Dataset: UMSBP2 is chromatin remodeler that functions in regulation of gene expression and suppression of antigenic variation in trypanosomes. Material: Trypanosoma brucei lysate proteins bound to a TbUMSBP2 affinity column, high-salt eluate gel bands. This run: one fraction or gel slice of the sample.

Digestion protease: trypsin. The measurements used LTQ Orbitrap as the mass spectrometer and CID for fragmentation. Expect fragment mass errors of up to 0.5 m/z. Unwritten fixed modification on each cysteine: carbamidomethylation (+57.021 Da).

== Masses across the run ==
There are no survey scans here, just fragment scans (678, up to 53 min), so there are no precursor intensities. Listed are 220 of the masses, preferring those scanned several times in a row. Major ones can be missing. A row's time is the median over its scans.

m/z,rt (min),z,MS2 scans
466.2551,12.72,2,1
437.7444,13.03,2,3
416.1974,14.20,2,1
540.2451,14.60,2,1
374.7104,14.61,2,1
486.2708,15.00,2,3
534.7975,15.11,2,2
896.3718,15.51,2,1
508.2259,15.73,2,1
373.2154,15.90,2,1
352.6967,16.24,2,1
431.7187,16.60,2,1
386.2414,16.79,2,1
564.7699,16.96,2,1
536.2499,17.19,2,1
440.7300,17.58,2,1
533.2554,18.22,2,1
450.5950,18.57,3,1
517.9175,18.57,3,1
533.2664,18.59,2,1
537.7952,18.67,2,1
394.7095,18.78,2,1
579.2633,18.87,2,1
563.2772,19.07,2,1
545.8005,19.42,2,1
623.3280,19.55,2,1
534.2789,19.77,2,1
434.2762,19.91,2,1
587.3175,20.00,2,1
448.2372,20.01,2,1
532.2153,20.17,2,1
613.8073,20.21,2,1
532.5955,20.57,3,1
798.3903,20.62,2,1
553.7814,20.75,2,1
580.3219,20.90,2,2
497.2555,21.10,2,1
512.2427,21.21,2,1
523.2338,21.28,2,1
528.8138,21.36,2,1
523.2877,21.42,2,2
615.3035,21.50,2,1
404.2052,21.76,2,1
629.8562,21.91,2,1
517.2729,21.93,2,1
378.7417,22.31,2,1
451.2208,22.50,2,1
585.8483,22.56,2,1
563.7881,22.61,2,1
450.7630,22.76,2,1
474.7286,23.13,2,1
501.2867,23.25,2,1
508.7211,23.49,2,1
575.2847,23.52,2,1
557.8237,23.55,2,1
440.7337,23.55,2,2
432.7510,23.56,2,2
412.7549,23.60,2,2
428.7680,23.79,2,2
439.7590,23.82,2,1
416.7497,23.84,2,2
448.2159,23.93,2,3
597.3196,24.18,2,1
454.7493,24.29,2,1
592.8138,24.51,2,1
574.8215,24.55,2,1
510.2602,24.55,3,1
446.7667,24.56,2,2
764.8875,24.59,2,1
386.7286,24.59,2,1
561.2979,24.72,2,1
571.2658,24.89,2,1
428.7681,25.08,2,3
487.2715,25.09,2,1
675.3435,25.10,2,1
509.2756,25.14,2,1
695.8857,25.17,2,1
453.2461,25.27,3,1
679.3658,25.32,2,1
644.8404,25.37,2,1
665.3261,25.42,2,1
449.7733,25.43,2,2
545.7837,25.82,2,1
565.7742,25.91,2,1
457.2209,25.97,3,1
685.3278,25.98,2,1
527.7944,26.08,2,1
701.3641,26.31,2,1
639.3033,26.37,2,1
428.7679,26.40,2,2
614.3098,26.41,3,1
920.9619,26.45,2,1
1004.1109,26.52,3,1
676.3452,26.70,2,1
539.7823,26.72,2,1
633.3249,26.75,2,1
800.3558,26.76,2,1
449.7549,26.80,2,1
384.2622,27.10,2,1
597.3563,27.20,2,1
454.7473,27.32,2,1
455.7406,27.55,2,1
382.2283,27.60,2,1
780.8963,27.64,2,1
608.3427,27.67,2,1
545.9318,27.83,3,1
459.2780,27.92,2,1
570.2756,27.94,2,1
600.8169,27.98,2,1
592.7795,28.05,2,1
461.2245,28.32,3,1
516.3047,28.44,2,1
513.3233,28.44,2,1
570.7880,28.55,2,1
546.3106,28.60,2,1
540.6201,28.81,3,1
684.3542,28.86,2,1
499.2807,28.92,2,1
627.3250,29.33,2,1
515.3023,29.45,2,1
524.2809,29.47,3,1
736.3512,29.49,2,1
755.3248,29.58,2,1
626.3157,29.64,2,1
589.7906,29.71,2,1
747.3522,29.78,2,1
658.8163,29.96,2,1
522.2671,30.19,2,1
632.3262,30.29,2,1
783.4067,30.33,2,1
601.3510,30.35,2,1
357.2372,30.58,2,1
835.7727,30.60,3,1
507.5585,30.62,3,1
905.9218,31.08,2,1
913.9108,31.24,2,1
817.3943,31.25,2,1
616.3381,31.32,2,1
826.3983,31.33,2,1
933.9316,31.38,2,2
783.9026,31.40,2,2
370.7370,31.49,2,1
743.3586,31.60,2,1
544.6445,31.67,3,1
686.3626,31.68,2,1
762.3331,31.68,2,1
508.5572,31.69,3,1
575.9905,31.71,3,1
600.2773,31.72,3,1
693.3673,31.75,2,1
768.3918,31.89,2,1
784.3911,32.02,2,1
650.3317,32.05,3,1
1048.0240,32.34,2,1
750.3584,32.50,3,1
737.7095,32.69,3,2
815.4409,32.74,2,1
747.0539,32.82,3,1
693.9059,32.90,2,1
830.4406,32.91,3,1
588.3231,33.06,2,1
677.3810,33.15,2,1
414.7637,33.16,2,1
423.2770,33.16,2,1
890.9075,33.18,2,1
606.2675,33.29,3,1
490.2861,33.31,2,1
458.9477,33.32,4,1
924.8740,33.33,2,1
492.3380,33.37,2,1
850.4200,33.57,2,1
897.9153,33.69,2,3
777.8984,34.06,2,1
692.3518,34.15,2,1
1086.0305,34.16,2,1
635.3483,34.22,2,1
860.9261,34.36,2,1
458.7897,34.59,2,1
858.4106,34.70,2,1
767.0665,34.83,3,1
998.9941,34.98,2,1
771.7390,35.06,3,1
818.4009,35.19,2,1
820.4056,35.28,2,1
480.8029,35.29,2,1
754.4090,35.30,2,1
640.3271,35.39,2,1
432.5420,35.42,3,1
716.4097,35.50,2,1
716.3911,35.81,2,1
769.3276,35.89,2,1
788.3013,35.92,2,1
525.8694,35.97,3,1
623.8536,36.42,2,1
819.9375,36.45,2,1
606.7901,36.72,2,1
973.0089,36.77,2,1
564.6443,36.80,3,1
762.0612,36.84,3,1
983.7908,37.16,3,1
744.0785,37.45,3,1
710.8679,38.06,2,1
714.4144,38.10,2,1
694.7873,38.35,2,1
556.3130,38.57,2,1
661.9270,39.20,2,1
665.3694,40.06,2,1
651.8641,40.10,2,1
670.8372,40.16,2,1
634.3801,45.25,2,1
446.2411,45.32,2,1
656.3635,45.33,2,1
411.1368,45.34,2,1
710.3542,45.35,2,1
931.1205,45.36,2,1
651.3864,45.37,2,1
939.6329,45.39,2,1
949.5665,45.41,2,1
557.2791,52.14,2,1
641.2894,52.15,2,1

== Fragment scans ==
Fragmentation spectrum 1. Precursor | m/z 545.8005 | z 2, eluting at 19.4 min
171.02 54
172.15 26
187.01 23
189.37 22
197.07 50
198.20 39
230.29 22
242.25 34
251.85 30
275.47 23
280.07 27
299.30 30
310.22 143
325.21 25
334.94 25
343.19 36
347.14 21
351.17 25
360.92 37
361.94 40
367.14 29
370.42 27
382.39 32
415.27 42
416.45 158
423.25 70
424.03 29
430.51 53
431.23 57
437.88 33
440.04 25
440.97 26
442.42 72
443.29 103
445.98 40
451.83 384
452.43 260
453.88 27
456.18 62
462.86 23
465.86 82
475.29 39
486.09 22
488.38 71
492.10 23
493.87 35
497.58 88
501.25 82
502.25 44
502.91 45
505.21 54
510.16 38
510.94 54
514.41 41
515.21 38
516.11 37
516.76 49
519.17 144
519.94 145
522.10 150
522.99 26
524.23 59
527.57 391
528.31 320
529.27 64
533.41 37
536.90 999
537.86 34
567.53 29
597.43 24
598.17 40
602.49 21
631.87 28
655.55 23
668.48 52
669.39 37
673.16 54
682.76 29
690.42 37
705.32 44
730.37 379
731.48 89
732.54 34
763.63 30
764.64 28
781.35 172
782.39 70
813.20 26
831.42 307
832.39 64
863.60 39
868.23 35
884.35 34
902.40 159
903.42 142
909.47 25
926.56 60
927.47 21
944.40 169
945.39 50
Peak assignments:
* 310.22 = y2 +YK
* 423.25 = y3 +I
* 730.37 = y6 +GHL
* 831.42 = y7 +T
* 416.45 = y7^2
* 902.40 = y8 +A
* 451.83 = y8^2
* 781.35 = b8
* 944.40 = b9 +Y
* 519.17 = y4-NH3
* 171.02 = b2-H2O
* 343.19 = b4-H2O
* 536.90 = precursor-H2O^2
* 731.48 = y6 isotope
* 782.39 = b8 isotope
* 832.39 = y7 isotope
* 945.39 = b9 isotope
Best hit: STATGHLIYK, 0.99
Protein: Elongation factor 1-alpha 1 (TEF1, P86934)

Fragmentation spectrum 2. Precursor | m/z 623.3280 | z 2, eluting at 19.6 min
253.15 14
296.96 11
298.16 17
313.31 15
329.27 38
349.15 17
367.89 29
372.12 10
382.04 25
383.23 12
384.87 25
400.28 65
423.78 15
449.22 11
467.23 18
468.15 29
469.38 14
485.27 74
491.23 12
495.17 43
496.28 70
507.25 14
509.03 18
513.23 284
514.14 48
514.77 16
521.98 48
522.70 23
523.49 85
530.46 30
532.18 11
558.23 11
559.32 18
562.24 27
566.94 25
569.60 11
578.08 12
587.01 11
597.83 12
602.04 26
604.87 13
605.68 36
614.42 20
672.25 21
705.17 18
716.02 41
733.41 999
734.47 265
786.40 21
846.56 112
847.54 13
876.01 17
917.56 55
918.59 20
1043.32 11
Peak assignments:
* 733.41 = y7
* 846.56 = y8 +L
* 917.56 = y9 +A
* 523.49 = y10^2 +Q
* 566.94 = y11^2 +S
* 329.27 = b3 +LSQ
* 400.28 = b4 +A
* 513.23 = b5 +L
* 496.28 = b5-NH3
* 485.27 = a5
* 614.42 = precursor-H2O^2
* 514.14 = b5 isotope
* 734.47 = y7 isotope
* 847.54 = y8 isotope
* 918.59 = y9 isotope
Best hit: LSQALPEGTSSR, 0.99
Protein: cysteine--tRNA ligase (Tb06.3A7.350, Q585F2)

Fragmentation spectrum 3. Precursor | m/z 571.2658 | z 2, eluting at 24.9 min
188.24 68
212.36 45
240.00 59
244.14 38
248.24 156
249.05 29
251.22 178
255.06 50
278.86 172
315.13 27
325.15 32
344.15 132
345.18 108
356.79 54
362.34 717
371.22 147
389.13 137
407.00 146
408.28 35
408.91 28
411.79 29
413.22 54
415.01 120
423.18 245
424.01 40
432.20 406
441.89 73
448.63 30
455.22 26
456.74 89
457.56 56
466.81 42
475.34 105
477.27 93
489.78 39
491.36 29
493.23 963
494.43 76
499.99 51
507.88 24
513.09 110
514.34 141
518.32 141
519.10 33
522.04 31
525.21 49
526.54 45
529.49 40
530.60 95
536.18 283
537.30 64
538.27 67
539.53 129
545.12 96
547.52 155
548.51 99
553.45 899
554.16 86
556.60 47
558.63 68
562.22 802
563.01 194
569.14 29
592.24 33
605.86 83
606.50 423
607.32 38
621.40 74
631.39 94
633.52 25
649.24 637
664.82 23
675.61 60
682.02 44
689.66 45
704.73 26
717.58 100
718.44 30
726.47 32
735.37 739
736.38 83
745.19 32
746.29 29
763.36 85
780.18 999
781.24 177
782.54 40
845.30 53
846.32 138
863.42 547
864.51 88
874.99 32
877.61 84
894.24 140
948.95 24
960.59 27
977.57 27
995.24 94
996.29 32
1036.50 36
Peak assignments:
* 248.24 = y2 +TK
* 362.34 = y3 +N
* 493.23 = y4 +M
* 606.50 = y5 +L
* 735.37 = y6 +E
* 863.42 = y7 +Q
* 432.20 = y7^2
* 278.86 = b2 +DY
* 407.00 = b3 +Q
* 536.18 = b4 +E
* 649.24 = b5 +L
* 780.18 = b6 +M
* 894.24 = b7 +N
* 995.24 = b8 +T
* 344.15 = y3-H2O
* 846.32 = y7-NH3
* 389.13 = b3-H2O
* 518.32 = b4-H2O
* 631.39 = b5-H2O
* 763.36 = b6-NH3
* 251.22 = a2
* 562.22 = precursor-H2O^2
* 494.43 = y4 isotope
* 537.30 = b4 isotope
* 607.32 = y5 isotope
* 736.38 = y6 isotope
* 781.24 = b6 isotope
* 864.51 = y7 isotope
* 996.29 = b8 isotope
Best hit: DYQELMNTK, 0.99
Protein: Keratin, type II cytoskeletal 1 (KRT1, P04264, Homo sapiens) (or a close relative), a common contaminant

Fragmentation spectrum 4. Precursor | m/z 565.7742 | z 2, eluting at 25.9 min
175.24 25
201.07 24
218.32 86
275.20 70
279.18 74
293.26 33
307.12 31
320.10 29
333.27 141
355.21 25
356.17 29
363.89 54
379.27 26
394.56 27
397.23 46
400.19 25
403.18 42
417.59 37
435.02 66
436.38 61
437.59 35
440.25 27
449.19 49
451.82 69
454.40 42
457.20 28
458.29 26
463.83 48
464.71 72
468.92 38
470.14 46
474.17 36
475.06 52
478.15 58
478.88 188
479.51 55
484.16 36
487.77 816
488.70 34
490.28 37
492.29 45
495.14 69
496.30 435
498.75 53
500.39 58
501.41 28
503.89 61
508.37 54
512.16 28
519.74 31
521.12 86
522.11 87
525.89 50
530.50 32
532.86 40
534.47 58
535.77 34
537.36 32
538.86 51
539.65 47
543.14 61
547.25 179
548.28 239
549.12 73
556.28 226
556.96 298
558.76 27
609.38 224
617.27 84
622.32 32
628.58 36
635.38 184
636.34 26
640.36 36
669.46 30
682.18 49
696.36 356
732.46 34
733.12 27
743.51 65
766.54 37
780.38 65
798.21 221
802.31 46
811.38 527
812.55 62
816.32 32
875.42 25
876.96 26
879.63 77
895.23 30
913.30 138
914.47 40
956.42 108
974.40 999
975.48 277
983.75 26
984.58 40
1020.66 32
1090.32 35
Peak assignments:
* 218.32 = y2 +AK
* 333.27 = y3 +D
* 496.30 = y4 +Y
* 609.38 = y5 +I
* 696.36 = y6 +S
* 811.38 = y7 +D
* 974.40 = y8 +Y
* 487.77 = y8^2
* 320.10 = b3 +GVY
* 522.11 = b5 +DS
* 635.38 = b6 +I
* 798.21 = b7 +Y
* 913.30 = b8 +D
* 984.58 = b9 +A
* 478.88 = y8-H2O^2
* 617.27 = b6-H2O
* 780.38 = b7-H2O
* 956.42 = y8-H2O or a9
* 556.96 = precursor-H2O^2
* 636.34 = b6 isotope
* 812.55 = y7 isotope
* 914.47 = b8 isotope
* 975.48 = y8 isotope
Best hit: GVYDSIYDAK, 0.99
Protein: Retrotransposon hot spot (RHS) protein, putative (3B10.190, Q584M7)

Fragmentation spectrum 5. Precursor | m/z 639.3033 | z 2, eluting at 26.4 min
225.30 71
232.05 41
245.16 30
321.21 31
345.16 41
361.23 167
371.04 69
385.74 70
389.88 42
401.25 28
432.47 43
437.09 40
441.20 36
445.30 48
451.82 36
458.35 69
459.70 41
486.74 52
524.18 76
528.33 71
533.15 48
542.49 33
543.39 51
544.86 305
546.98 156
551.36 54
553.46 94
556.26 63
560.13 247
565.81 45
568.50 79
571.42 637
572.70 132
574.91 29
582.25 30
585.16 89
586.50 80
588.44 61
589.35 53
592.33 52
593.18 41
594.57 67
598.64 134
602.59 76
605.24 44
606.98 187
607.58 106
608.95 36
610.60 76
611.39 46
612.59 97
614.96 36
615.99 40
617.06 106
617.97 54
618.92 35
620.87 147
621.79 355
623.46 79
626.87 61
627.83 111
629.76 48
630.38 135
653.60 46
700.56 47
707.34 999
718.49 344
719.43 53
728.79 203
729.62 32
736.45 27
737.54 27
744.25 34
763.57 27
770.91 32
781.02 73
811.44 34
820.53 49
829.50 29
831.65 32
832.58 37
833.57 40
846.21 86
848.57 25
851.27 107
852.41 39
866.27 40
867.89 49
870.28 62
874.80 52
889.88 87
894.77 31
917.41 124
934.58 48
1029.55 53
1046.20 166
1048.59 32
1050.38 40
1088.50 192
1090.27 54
Peak assignments:
* 232.05 = y2 +GR
* 361.23 = y3 +E
* 571.42 = y5 +PI
* 718.49 = y6 +F
* 1088.50 = y9 +NQQ
* 544.86 = y9^2
* 560.13 = b4
* 707.34 = b5 +F
* 917.41 = b7 +PI
* 553.46 = y5-H2O
* 630.38 = precursor-H2O^2
* 719.43 = y6 isotope
Best hit: (ac)-M(ox)NQQFPIEGR, 0.98
Protein: Retrotransposon hot spot (RHS) protein, putative retrotransposon hot spot protein 4 (RHS4), putative (TB927.1.120, Q8IFI8)

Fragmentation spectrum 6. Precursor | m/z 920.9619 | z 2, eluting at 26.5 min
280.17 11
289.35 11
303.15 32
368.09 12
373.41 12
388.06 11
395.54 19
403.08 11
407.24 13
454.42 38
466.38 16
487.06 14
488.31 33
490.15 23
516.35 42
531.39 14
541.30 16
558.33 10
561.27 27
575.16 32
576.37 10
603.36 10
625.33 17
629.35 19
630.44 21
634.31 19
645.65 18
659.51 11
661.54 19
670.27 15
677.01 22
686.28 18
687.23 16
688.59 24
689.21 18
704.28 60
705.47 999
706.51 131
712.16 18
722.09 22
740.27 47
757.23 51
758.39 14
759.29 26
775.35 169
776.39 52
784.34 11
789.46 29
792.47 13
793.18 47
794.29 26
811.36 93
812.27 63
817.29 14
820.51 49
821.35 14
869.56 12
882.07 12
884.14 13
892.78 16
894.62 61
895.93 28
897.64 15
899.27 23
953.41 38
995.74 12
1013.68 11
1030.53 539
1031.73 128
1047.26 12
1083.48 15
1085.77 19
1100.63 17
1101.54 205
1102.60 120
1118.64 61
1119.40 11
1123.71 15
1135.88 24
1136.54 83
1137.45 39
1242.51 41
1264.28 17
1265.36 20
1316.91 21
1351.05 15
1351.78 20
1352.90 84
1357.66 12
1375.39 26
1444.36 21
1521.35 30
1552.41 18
Peak assignments:
* 303.15 = y2 +KR
* 705.47 = y6
* 820.51 = y7 +D
* 1030.53 = y9 +PI
* 1101.54 = y10 +A
* 490.15 = b5
* 740.27 = b7 +SY
* 811.36 = b8 +A
* 1136.54 = b11 +PID
* 1118.64 = b11-H2O
* 706.51 = y6 isotope
* 821.35 = y7 isotope
* 1031.73 = y9 isotope
* 1102.60 = y10 isotope
* 1137.45 = b11 isotope
Best hit: STTAESYAPIDPAAYKR, 0.99
Protein: Microtubule-associated protein 2 (Tb10.v4.0052, Q4FKN8)

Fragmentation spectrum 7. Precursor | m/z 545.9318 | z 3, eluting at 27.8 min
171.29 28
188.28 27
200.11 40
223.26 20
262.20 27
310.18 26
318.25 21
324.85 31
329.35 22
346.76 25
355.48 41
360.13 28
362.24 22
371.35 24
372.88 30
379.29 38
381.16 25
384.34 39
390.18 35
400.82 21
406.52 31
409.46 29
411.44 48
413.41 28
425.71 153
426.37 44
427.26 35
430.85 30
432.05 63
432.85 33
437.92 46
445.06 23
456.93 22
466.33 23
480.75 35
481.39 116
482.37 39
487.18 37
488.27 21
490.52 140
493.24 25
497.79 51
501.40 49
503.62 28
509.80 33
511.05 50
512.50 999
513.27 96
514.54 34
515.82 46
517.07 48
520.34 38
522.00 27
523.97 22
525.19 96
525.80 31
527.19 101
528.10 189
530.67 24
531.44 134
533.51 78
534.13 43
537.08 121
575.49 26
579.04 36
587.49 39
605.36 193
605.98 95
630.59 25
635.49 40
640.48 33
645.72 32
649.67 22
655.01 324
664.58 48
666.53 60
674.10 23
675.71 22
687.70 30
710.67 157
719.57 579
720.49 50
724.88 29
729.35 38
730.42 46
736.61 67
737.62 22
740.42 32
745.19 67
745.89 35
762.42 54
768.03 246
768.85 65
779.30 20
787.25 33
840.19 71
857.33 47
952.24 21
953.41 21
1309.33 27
Peak assignments:
* 262.20 = y2 +DK
* 537.08 = y4 +KF
* 779.30 = y6 +LE
* 425.71 = y7^2 +A
* 490.52 = y8^2 +E
* 655.01 = y11^2 +VDD
* 719.57 = y12^2 +E
* 768.03 = y13^2 +P
* 512.50 = y13^3
* 857.33 = b8
* 481.39 = y8-H2O^2
* 310.18 = b3-H2O
* 525.19 = b5-NH3
* 605.36 = y10^2 or b11-H2O^2
* 710.67 = y12-H2O^2 or y12-NH3^2
Best hit: TPEVDDEALEKFDK, 0.99
Protein: Beta-lactoglobulin (LGB, P02754, Bos taurus), a common contaminant

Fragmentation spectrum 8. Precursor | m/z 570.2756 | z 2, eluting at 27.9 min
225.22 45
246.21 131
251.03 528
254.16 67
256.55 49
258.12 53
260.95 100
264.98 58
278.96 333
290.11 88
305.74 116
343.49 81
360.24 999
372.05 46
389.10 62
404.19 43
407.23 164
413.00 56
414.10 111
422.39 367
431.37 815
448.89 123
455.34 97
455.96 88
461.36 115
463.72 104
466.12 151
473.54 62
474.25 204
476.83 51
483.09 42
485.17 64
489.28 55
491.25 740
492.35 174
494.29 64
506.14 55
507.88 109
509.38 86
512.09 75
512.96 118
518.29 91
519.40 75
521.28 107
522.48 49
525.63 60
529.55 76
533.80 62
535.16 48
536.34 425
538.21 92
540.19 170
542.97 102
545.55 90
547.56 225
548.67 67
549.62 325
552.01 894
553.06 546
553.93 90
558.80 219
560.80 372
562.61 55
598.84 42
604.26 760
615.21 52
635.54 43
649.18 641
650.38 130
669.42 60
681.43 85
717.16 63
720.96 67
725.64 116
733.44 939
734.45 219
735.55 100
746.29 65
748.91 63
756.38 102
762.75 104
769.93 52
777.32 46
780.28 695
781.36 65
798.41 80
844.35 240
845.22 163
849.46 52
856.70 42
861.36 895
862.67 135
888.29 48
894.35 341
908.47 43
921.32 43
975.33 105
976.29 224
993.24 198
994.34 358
Peak assignments:
* 246.21 = y2 +VK
* 360.24 = y3 +N
* 491.25 = y4 +M
* 604.26 = y5 +L
* 733.44 = y6 +E
* 861.36 = y7 +Q
* 431.37 = y7^2
* 512.96 = y8^2 +Y
* 278.96 = b2 +DY
* 407.23 = b3 +Q
* 536.34 = b4 +E
* 649.18 = b5 +L
* 780.28 = b6 +M
* 894.35 = b7 +N
* 993.24 = b8 +V
* 844.35 = y7-NH3
* 260.95 = b2-H2O
* 389.10 = b3-H2O
* 518.29 = b4-H2O
* 975.33 = b8-H2O
* 976.29 = b8-NH3
* 251.03 = a2
* 492.35 = y4 isotope
* 650.38 = b5 isotope
* 734.45 = y6 isotope
* 781.36 = b6 isotope
* 845.22 = y7-NH3 isotope
Best hit: DYQELMNVK, 0.99
Protein: Keratin, type II cytoskeletal 2 epidermal (KRT2, P35908, Homo sapiens) (or a close relative), a common contaminant

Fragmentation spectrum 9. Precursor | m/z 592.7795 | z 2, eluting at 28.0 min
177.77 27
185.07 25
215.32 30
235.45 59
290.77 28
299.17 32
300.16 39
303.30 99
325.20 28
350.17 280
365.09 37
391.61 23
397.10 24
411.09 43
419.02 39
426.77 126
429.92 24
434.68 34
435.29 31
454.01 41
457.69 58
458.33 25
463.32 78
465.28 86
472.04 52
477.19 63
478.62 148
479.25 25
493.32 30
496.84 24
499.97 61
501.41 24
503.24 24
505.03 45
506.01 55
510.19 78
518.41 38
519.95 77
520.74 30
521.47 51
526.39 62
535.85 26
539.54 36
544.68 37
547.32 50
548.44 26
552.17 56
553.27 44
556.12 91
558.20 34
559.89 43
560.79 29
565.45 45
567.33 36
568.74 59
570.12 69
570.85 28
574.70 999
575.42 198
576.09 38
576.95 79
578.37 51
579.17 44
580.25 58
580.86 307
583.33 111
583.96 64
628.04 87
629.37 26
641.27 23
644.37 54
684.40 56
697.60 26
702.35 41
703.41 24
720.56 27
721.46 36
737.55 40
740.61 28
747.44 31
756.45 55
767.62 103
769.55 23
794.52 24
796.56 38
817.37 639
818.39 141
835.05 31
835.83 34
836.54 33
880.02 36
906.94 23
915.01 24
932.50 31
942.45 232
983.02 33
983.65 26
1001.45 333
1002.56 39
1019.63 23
Peak assignments:
* 350.17 = y3 +PSF
* 465.28 = y4 +D
* 628.04 = y5 +Y
* 756.45 = y6 +K
* 942.45 = y8 +AD
* 932.50 = b8
* 1019.63 = b9 +S
* 702.35 = b6-H2O
* 817.37 = b7-H2O
* 1001.45 = b9-H2O
Best hit: ELADKYDPSF, 0.99
Protein: threonine--tRNA ligase (Tb05.28F8.150, Q57W54)

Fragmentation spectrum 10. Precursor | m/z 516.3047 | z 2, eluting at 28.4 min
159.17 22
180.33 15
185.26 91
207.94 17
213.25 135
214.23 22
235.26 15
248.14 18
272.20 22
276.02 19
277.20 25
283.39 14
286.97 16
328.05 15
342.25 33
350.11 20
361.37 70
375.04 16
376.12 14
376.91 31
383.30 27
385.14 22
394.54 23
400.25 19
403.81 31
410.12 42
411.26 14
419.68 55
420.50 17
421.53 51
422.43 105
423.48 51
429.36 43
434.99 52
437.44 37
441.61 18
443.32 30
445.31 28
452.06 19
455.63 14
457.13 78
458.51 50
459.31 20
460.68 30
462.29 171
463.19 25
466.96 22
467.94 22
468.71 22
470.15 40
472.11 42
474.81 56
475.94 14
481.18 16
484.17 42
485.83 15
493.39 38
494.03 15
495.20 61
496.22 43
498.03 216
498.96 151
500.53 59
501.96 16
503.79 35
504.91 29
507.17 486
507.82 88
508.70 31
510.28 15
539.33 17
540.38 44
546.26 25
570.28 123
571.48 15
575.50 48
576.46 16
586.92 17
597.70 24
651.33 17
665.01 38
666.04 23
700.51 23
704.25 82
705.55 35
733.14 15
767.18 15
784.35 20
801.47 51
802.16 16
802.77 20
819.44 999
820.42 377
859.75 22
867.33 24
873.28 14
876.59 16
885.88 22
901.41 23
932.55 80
Peak assignments:
* 361.37 = y3 +LTK
* 462.29 = y4 +T
* 575.50 = y5 +L
* 704.25 = y6 +E
* 819.44 = y7 +D
* 932.55 = y8 +L
* 213.25 = b2 +VL
* 457.13 = b4 +DE
* 570.28 = b5 +L
* 445.31 = y4-NH3
* 801.47 = y7-H2O
* 185.26 = a2
* 507.17 = precursor-H2O^2
* 463.19 = y4 isotope
* 571.48 = b5 isotope
* 576.46 = y5 isotope
* 820.42 = y7 isotope
Best hit: VLDELTLTK, 0.99
Protein: Keratin, type I cytoskeletal 10 (KRT10, P13645, Homo sapiens) (or a close relative), a common contaminant

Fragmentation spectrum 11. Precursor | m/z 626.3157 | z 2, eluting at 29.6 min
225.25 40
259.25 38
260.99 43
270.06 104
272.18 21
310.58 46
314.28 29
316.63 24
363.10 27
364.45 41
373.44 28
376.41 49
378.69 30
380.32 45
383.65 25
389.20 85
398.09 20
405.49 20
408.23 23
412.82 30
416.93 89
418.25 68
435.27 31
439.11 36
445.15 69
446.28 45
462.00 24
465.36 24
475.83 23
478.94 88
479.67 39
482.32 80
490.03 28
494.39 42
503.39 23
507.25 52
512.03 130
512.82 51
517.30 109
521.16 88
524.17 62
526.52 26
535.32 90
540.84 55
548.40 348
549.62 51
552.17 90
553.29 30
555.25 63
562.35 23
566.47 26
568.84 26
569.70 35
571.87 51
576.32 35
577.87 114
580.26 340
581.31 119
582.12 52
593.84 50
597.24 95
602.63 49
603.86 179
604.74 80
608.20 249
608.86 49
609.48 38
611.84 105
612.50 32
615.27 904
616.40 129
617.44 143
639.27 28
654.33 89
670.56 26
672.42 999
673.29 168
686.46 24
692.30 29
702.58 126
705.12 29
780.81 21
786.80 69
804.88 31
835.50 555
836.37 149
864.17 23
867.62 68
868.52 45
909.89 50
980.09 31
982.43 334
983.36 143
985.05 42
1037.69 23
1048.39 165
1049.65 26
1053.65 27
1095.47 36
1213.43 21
Peak assignments:
* 615.27 = y6
* 672.42 = y7 +G
* 835.50 = y8 +Y
* 982.43 = y9 +F
* 1095.47 = y10 +L
* 548.40 = y10^2
* 270.06 = b3 +GVL
* 580.26 = b5 +FY
* 1048.39 = b10
* 654.33 = y7-H2O
* 562.35 = b5-H2O
* 389.20 = a4
* 552.17 = a5
* 617.44 = precursor-H2O^2
* 581.31 = b5 isotope
* 616.40 = y6 isotope
* 673.29 = y7 isotope
* 836.37 = y8 isotope
* 983.36 = y9 isotope
Best hit: GVLFYGPPGCGK, 0.99
Protein: Valosin-containing protein homolog (Tb10.70.1190, Q38B27)

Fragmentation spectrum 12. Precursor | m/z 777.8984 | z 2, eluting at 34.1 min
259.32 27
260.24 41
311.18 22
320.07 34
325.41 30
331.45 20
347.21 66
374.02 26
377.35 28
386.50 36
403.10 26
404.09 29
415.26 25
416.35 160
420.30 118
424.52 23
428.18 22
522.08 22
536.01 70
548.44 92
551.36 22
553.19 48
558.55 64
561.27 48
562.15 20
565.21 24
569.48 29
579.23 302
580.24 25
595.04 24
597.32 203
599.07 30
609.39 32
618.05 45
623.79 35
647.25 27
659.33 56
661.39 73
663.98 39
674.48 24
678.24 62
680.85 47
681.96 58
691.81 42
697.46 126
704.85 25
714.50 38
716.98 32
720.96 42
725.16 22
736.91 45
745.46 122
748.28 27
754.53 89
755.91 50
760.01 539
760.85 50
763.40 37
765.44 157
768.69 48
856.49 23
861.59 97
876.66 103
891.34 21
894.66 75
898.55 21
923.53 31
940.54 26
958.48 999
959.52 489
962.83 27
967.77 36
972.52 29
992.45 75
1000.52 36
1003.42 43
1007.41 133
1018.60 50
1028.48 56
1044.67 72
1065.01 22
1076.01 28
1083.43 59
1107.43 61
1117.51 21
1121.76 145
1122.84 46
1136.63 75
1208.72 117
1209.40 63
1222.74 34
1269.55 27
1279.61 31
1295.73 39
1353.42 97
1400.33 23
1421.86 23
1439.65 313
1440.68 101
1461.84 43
Peak assignments:
* 260.24 = y2 +LK
* 548.44 = y4 +KC
* 661.39 = y5 +L
* 972.52 = y8 +PDV
* 1222.74 = y10 +SY
* 1007.41 = b10
* 1295.73 = b12 +KC
* 565.21 = b6-H2O
* 420.30 = y3 or b5
Best hit: SSGTSYPDVLKCLK, 0.90
Protein: Serine protease 1 (PRSS1, P00760, Bos taurus), a common contaminant

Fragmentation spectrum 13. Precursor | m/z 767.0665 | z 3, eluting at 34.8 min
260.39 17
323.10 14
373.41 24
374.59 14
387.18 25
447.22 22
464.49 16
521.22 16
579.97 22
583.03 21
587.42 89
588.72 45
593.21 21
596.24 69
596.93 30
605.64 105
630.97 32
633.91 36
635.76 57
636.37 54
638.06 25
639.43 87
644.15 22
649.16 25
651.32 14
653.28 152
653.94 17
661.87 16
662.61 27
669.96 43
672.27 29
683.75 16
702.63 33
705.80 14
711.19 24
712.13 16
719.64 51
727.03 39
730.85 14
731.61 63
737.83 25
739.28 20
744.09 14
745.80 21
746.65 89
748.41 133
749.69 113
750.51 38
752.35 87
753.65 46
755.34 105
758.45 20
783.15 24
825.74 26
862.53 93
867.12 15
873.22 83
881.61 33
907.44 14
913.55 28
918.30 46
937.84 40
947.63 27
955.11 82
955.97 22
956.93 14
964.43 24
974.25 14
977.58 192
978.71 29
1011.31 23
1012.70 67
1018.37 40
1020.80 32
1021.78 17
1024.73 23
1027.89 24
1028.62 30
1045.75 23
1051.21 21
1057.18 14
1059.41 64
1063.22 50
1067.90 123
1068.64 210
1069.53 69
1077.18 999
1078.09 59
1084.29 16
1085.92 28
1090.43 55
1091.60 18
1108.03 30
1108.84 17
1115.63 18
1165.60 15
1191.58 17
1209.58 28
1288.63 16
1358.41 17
Peak assignments:
* 373.41 = y3 +LIK
* 748.41 = y6 +DIM(ox)
* 862.53 = y7 +N
* 977.58 = y8 +D
* 1209.58 = b11
* 605.64 = b11^2
* 1077.18 = b19^2
* 587.42 = y10-H2O^2
* 955.11 = b17-H2O^2
* 978.71 = y8 isotope
Best hit: IITHPNFNGNTLDNDIM(ox)LIK, 0.99
Protein: Trypsin (P00761, Sus scrofa), a common contaminant

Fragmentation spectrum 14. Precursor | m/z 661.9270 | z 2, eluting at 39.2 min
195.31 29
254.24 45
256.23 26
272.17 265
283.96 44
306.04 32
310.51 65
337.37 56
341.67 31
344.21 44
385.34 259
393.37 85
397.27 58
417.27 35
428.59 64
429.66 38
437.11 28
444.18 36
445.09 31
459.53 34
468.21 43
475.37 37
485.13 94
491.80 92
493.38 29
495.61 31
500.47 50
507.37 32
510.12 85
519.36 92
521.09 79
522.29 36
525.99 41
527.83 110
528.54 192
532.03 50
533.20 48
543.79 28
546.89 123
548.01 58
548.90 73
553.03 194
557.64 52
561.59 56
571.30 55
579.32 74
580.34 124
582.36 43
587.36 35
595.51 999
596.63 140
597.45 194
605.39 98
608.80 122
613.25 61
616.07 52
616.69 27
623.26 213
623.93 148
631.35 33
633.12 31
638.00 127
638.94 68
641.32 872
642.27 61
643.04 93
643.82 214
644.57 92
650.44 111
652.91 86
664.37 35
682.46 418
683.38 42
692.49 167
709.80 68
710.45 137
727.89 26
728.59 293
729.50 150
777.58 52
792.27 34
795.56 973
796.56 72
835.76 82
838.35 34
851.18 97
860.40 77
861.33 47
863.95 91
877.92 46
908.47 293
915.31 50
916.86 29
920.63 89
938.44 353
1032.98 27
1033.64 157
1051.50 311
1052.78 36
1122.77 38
Peak assignments:
* 272.17 = y2 +PR
* 385.34 = y3 +L
* 595.51 = y5 +PI
* 682.46 = y6 +S
* 795.56 = y7 +L
* 908.47 = y8 +L
* 1122.77 = y10 +TL
* 528.54 = b5
* 641.32 = b6 +L
* 728.59 = b7 +S
* 938.44 = b9 +PI
* 1051.50 = b10 +L
* 254.24 = y2-H2O
* 664.37 = y6-H2O
* 777.58 = y7-H2O
* 397.27 = b4-H2O
* 710.45 = b7-H2O
* 920.63 = b9-H2O
* 1033.64 = b10-H2O
* 500.47 = a5
* 652.91 = precursor-H2O^2
* 596.63 = y5 isotope
* 642.27 = b6 isotope
* 683.38 = y6 isotope
* 729.50 = b7 isotope
* 796.56 = y7 isotope
Best hit: VTTLLLSPILPR, 0.99
Protein: methionine--tRNA ligase (Tb10.70.6470, Q38C91)

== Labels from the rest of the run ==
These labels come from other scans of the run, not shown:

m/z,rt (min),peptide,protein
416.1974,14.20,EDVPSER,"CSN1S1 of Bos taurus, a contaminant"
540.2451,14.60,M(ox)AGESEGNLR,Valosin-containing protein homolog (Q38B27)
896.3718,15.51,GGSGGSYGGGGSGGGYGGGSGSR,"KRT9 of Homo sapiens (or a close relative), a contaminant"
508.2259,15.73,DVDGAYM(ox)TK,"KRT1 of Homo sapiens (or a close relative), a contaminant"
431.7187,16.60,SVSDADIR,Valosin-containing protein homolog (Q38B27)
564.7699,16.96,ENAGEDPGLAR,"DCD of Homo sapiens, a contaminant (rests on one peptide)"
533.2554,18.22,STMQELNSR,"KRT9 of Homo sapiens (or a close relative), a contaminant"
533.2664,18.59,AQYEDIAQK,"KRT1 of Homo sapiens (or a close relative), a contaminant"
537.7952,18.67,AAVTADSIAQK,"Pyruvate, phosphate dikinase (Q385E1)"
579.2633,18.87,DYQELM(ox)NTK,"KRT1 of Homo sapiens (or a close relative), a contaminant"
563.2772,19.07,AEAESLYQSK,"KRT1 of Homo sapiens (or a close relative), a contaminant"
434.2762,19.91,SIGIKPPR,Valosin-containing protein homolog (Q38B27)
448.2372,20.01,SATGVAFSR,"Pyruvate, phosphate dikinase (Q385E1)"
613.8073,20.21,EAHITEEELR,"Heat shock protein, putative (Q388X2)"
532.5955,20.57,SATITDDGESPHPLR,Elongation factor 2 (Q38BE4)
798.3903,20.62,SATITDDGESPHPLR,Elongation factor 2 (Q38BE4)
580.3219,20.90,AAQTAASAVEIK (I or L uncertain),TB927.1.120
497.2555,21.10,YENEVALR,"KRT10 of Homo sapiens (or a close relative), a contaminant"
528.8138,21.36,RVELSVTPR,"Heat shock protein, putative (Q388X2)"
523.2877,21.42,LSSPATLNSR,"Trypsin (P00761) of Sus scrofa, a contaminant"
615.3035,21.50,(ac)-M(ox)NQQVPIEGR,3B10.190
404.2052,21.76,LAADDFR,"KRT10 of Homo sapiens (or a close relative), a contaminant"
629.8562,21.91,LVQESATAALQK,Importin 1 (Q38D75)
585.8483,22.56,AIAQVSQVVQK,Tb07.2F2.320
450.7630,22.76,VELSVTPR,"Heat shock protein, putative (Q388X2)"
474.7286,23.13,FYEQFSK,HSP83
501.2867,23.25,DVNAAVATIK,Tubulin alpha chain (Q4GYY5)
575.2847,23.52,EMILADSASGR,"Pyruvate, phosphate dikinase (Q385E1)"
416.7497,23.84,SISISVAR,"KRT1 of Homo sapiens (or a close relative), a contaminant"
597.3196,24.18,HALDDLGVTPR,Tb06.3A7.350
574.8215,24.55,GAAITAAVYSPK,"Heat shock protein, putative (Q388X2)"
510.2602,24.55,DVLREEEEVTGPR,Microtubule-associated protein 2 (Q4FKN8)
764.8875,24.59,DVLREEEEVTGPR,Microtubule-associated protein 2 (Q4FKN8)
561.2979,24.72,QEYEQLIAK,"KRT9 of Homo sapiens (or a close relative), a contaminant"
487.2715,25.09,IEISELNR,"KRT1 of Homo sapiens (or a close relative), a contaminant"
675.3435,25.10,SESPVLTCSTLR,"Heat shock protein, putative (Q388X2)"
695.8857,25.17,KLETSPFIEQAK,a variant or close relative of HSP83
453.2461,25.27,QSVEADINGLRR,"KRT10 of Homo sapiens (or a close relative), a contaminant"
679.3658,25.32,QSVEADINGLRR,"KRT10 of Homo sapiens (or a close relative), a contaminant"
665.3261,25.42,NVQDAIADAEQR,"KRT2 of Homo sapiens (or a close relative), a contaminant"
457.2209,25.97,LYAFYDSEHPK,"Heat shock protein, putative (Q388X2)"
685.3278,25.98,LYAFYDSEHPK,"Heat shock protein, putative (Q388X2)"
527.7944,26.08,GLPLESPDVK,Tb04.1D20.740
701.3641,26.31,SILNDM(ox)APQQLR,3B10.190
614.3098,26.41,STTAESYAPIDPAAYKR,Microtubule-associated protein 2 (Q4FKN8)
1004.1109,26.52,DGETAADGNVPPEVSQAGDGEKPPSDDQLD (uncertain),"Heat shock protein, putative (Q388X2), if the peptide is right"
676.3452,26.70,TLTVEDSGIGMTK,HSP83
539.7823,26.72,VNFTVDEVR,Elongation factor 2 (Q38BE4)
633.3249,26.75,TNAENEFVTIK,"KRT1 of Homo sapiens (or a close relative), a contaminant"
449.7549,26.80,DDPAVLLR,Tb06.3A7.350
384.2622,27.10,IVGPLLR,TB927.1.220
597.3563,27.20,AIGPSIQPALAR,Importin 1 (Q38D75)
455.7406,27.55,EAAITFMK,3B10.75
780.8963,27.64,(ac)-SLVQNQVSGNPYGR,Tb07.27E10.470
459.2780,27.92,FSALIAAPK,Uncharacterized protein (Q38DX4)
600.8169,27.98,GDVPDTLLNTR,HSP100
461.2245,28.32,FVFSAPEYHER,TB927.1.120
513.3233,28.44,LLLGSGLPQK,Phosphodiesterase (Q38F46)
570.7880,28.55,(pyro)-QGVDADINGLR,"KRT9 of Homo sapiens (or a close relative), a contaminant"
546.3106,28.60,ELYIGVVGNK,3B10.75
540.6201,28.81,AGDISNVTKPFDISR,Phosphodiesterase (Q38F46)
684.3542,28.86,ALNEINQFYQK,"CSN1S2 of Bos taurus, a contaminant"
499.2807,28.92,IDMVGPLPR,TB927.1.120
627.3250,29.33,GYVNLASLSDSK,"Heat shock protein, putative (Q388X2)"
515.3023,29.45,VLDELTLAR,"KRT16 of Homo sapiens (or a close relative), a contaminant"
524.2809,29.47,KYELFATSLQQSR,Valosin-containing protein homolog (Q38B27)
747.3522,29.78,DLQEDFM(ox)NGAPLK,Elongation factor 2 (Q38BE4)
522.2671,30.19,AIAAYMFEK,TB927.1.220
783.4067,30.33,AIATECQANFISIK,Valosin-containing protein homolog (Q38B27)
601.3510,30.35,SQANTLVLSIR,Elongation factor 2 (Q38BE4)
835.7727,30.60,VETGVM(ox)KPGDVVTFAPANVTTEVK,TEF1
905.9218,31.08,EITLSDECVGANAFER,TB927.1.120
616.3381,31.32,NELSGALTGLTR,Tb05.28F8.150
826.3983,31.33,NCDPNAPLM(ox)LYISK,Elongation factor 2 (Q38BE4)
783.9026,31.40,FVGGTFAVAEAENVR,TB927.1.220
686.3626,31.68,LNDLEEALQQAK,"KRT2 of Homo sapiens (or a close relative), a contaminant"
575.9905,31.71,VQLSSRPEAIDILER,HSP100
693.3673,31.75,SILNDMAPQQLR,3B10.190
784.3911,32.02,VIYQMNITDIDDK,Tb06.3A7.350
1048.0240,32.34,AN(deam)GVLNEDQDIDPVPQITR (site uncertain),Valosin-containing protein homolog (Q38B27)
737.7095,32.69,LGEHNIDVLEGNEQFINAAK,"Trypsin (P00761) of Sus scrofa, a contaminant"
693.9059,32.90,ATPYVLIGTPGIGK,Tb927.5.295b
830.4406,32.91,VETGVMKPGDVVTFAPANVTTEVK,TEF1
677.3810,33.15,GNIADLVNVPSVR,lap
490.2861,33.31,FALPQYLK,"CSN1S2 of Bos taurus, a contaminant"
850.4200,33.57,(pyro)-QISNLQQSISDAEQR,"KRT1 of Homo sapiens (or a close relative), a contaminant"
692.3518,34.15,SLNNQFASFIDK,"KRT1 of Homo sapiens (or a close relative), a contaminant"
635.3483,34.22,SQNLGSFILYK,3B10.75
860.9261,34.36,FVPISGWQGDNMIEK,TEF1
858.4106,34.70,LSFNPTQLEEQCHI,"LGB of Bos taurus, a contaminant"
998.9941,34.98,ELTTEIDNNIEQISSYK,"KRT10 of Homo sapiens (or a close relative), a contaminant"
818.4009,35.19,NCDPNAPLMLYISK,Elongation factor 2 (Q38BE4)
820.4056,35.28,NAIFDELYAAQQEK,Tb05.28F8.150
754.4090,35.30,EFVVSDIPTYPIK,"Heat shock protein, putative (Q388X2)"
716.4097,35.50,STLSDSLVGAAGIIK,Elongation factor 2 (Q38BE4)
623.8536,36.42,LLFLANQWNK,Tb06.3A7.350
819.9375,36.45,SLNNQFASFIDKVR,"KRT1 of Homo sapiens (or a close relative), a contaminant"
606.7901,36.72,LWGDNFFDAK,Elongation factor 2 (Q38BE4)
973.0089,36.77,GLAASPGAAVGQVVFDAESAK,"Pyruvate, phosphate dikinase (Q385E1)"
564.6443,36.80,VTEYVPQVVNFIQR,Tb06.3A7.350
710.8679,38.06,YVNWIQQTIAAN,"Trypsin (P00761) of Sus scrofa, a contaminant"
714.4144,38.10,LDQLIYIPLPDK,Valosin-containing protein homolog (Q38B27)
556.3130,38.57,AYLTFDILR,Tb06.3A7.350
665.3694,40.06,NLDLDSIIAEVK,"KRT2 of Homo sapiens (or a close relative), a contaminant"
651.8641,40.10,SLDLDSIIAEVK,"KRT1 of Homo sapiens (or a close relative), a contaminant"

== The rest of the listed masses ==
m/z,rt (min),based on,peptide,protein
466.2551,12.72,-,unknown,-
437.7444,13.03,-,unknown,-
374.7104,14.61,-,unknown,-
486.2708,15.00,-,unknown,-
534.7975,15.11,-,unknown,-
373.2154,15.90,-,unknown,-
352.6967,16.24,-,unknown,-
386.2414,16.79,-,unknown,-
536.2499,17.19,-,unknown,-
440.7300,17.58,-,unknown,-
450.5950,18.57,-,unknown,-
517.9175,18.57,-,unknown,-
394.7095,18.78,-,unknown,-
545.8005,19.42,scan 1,STATGHLIYK,TEF1
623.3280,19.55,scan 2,LSQALPEGTSSR,Tb06.3A7.350
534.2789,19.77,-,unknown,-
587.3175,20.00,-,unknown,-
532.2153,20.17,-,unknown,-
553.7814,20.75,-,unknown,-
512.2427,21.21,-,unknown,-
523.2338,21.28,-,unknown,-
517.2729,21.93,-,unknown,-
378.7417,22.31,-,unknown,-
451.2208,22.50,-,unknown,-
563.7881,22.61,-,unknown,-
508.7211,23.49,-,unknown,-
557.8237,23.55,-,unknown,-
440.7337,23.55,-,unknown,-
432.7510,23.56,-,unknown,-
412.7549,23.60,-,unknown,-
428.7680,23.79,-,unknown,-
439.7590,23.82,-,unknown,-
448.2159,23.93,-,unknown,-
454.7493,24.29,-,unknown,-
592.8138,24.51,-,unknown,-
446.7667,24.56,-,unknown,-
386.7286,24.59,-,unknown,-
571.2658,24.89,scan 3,DYQELMNTK,"KRT1 of Homo sapiens (or a close relative), a contaminant"
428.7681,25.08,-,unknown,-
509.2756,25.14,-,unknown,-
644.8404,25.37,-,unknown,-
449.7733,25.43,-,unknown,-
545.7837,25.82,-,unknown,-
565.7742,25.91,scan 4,GVYDSIYDAK,3B10.190
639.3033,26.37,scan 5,(ac)-M(ox)NQQFPIEGR,TB927.1.120
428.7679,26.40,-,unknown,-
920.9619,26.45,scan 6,STTAESYAPIDPAAYKR,Microtubule-associated protein 2 (Q4FKN8)
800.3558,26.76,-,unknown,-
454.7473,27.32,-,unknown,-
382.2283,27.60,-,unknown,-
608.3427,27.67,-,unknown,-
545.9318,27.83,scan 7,TPEVDDEALEKFDK,"LGB of Bos taurus, a contaminant"
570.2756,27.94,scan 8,DYQELMNVK,"KRT2 of Homo sapiens (or a close relative), a contaminant"
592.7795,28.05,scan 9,ELADKYDPSF,Tb05.28F8.150
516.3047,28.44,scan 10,VLDELTLTK,"KRT10 of Homo sapiens (or a close relative), a contaminant"
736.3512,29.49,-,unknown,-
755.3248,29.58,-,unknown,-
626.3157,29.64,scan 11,GVLFYGPPGCGK,Valosin-containing protein homolog (Q38B27)
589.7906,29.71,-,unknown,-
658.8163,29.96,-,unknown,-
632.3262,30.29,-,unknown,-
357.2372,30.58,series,"likely a PEG-type polymer or detergent, one of a series 44.026 Da apart in neutral mass",-
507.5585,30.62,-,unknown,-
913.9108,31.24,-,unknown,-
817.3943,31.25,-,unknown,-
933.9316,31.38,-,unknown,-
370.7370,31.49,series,"likely a PEG-type polymer or detergent, one of a series 44.026 Da apart in neutral mass",-
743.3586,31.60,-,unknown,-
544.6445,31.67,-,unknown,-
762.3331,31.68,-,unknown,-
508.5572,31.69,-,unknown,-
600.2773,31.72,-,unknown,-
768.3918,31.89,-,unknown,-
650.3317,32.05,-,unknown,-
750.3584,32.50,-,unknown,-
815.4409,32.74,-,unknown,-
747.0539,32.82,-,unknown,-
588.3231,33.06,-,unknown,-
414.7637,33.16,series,"likely a PEG-type polymer or detergent, one of a series 44.026 Da apart in neutral mass",-
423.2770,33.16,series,"likely a PEG-type polymer or detergent, one of a series 44.026 Da apart in neutral mass",-
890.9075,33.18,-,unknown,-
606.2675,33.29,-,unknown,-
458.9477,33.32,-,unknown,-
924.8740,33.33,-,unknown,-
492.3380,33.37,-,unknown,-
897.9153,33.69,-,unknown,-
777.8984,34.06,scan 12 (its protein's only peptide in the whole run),SSGTSYPDVLKCLK,"PRSS1 of Bos taurus, a contaminant (rests on one peptide)"
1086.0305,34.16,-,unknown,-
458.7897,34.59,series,"likely a PEG-type polymer or detergent, one of a series 44.026 Da apart in neutral mass",-
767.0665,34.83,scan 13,IITHPNFNGNTLDNDIM(ox)LIK,"Trypsin (P00761) of Sus scrofa, a contaminant"
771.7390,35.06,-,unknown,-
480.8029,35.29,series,"likely a PEG-type polymer or detergent, one of a series 44.026 Da apart in neutral mass",-
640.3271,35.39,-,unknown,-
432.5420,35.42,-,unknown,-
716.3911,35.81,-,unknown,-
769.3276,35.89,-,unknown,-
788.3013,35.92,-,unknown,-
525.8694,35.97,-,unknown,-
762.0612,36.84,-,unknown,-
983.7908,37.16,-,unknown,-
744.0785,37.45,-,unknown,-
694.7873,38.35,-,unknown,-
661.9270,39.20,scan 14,VTTLLLSPILPR,methionine--tRNA ligase (Q38C91)
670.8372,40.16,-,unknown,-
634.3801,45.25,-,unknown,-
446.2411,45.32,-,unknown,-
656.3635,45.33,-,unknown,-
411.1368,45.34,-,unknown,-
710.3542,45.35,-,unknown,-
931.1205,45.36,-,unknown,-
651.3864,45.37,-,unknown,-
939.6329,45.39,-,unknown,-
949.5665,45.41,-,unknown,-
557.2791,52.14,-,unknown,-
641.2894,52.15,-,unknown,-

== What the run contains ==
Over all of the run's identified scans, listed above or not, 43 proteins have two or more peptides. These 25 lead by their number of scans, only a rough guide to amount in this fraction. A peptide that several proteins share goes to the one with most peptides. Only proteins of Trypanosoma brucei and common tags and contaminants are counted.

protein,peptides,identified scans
"Trypsin (P00761, Sus scrofa), a common contaminant",6,40
"Keratin, type II cytoskeletal 1 (KRT1, P04264, Homo sapiens), a common contaminant",24,33
"Heat shock protein, putative (Tb10.389.0880, Q388X2)",25,28
"Keratin, type I cytoskeletal 10 (KRT10, P13645, Homo sapiens), a common contaminant",20,22
"Heat shock protein 83 (HSP83, P12861)",16,21
"Elongation factor 2 (Tb10.70.2650, Q38BE4)",17,19
"Retrotransposon hot spot (RHS) protein, putative retrotransposon hot spot protein 4 (RHS4), putative (TB927.1.120, Q8IFI8)",16,19
"Valosin-containing protein homolog (Tb10.70.1190, Q38B27)",16,18
"Keratin, type I cytoskeletal 9 (KRT9, P35527, Homo sapiens), a common contaminant",12,18
"Keratin, type II cytoskeletal 2 epidermal (KRT2, P35908, Homo sapiens), a common contaminant",16,17
"cysteine--tRNA ligase (Tb06.3A7.350, Q585F2)",14,16
"Retrotransposon hot spot (RHS) protein, putative (3B10.190, Q584M7)",10,13
"Retrotransposon hot spot (RHS) protein, putative retrotransposon hot spot protein 1 (RHS1), putative (TB927.1.220, Q8IFI0)",12,12
"Retrotransposon hot spot (RHS) protein, putative (3B10.75, Q584N4)",11,12
"Heat shock protein 100 (HSP100, P31543)",9,9
"Pyruvate, phosphate dikinase (Tb11.02.4150, Q385E1)",9,9
"Elongation factor 1-alpha 1 (TEF1, P86934)",7,9
"Cytoskeleton-associated protein CAP5.5, putative (Tb04.1D20.740, Q57XZ9)",8,8
"Microtubule-associated protein 2 (Tb10.v4.0052, Q4FKN8)",4,7
"threonine--tRNA ligase (Tb05.28F8.150, Q57W54)",6,6
"Damage-control phosphatase ARMT1-like metal-binding domain-containing protein (Tb07.27E10.470, Q57ZG8)",5,5
Heat shock 70 kDa protein 4 (P11145),4,4
"Importin 1 (Tb09.211.4360, Q38D75)",4,4
"Phosphodiesterase (Tb09.160.3590, Q38F46)",4,4
"Eukaryotic translation initiation factor 3 subunit 8, putative (Tb10.6k15.2220, Q38AD5)",4,4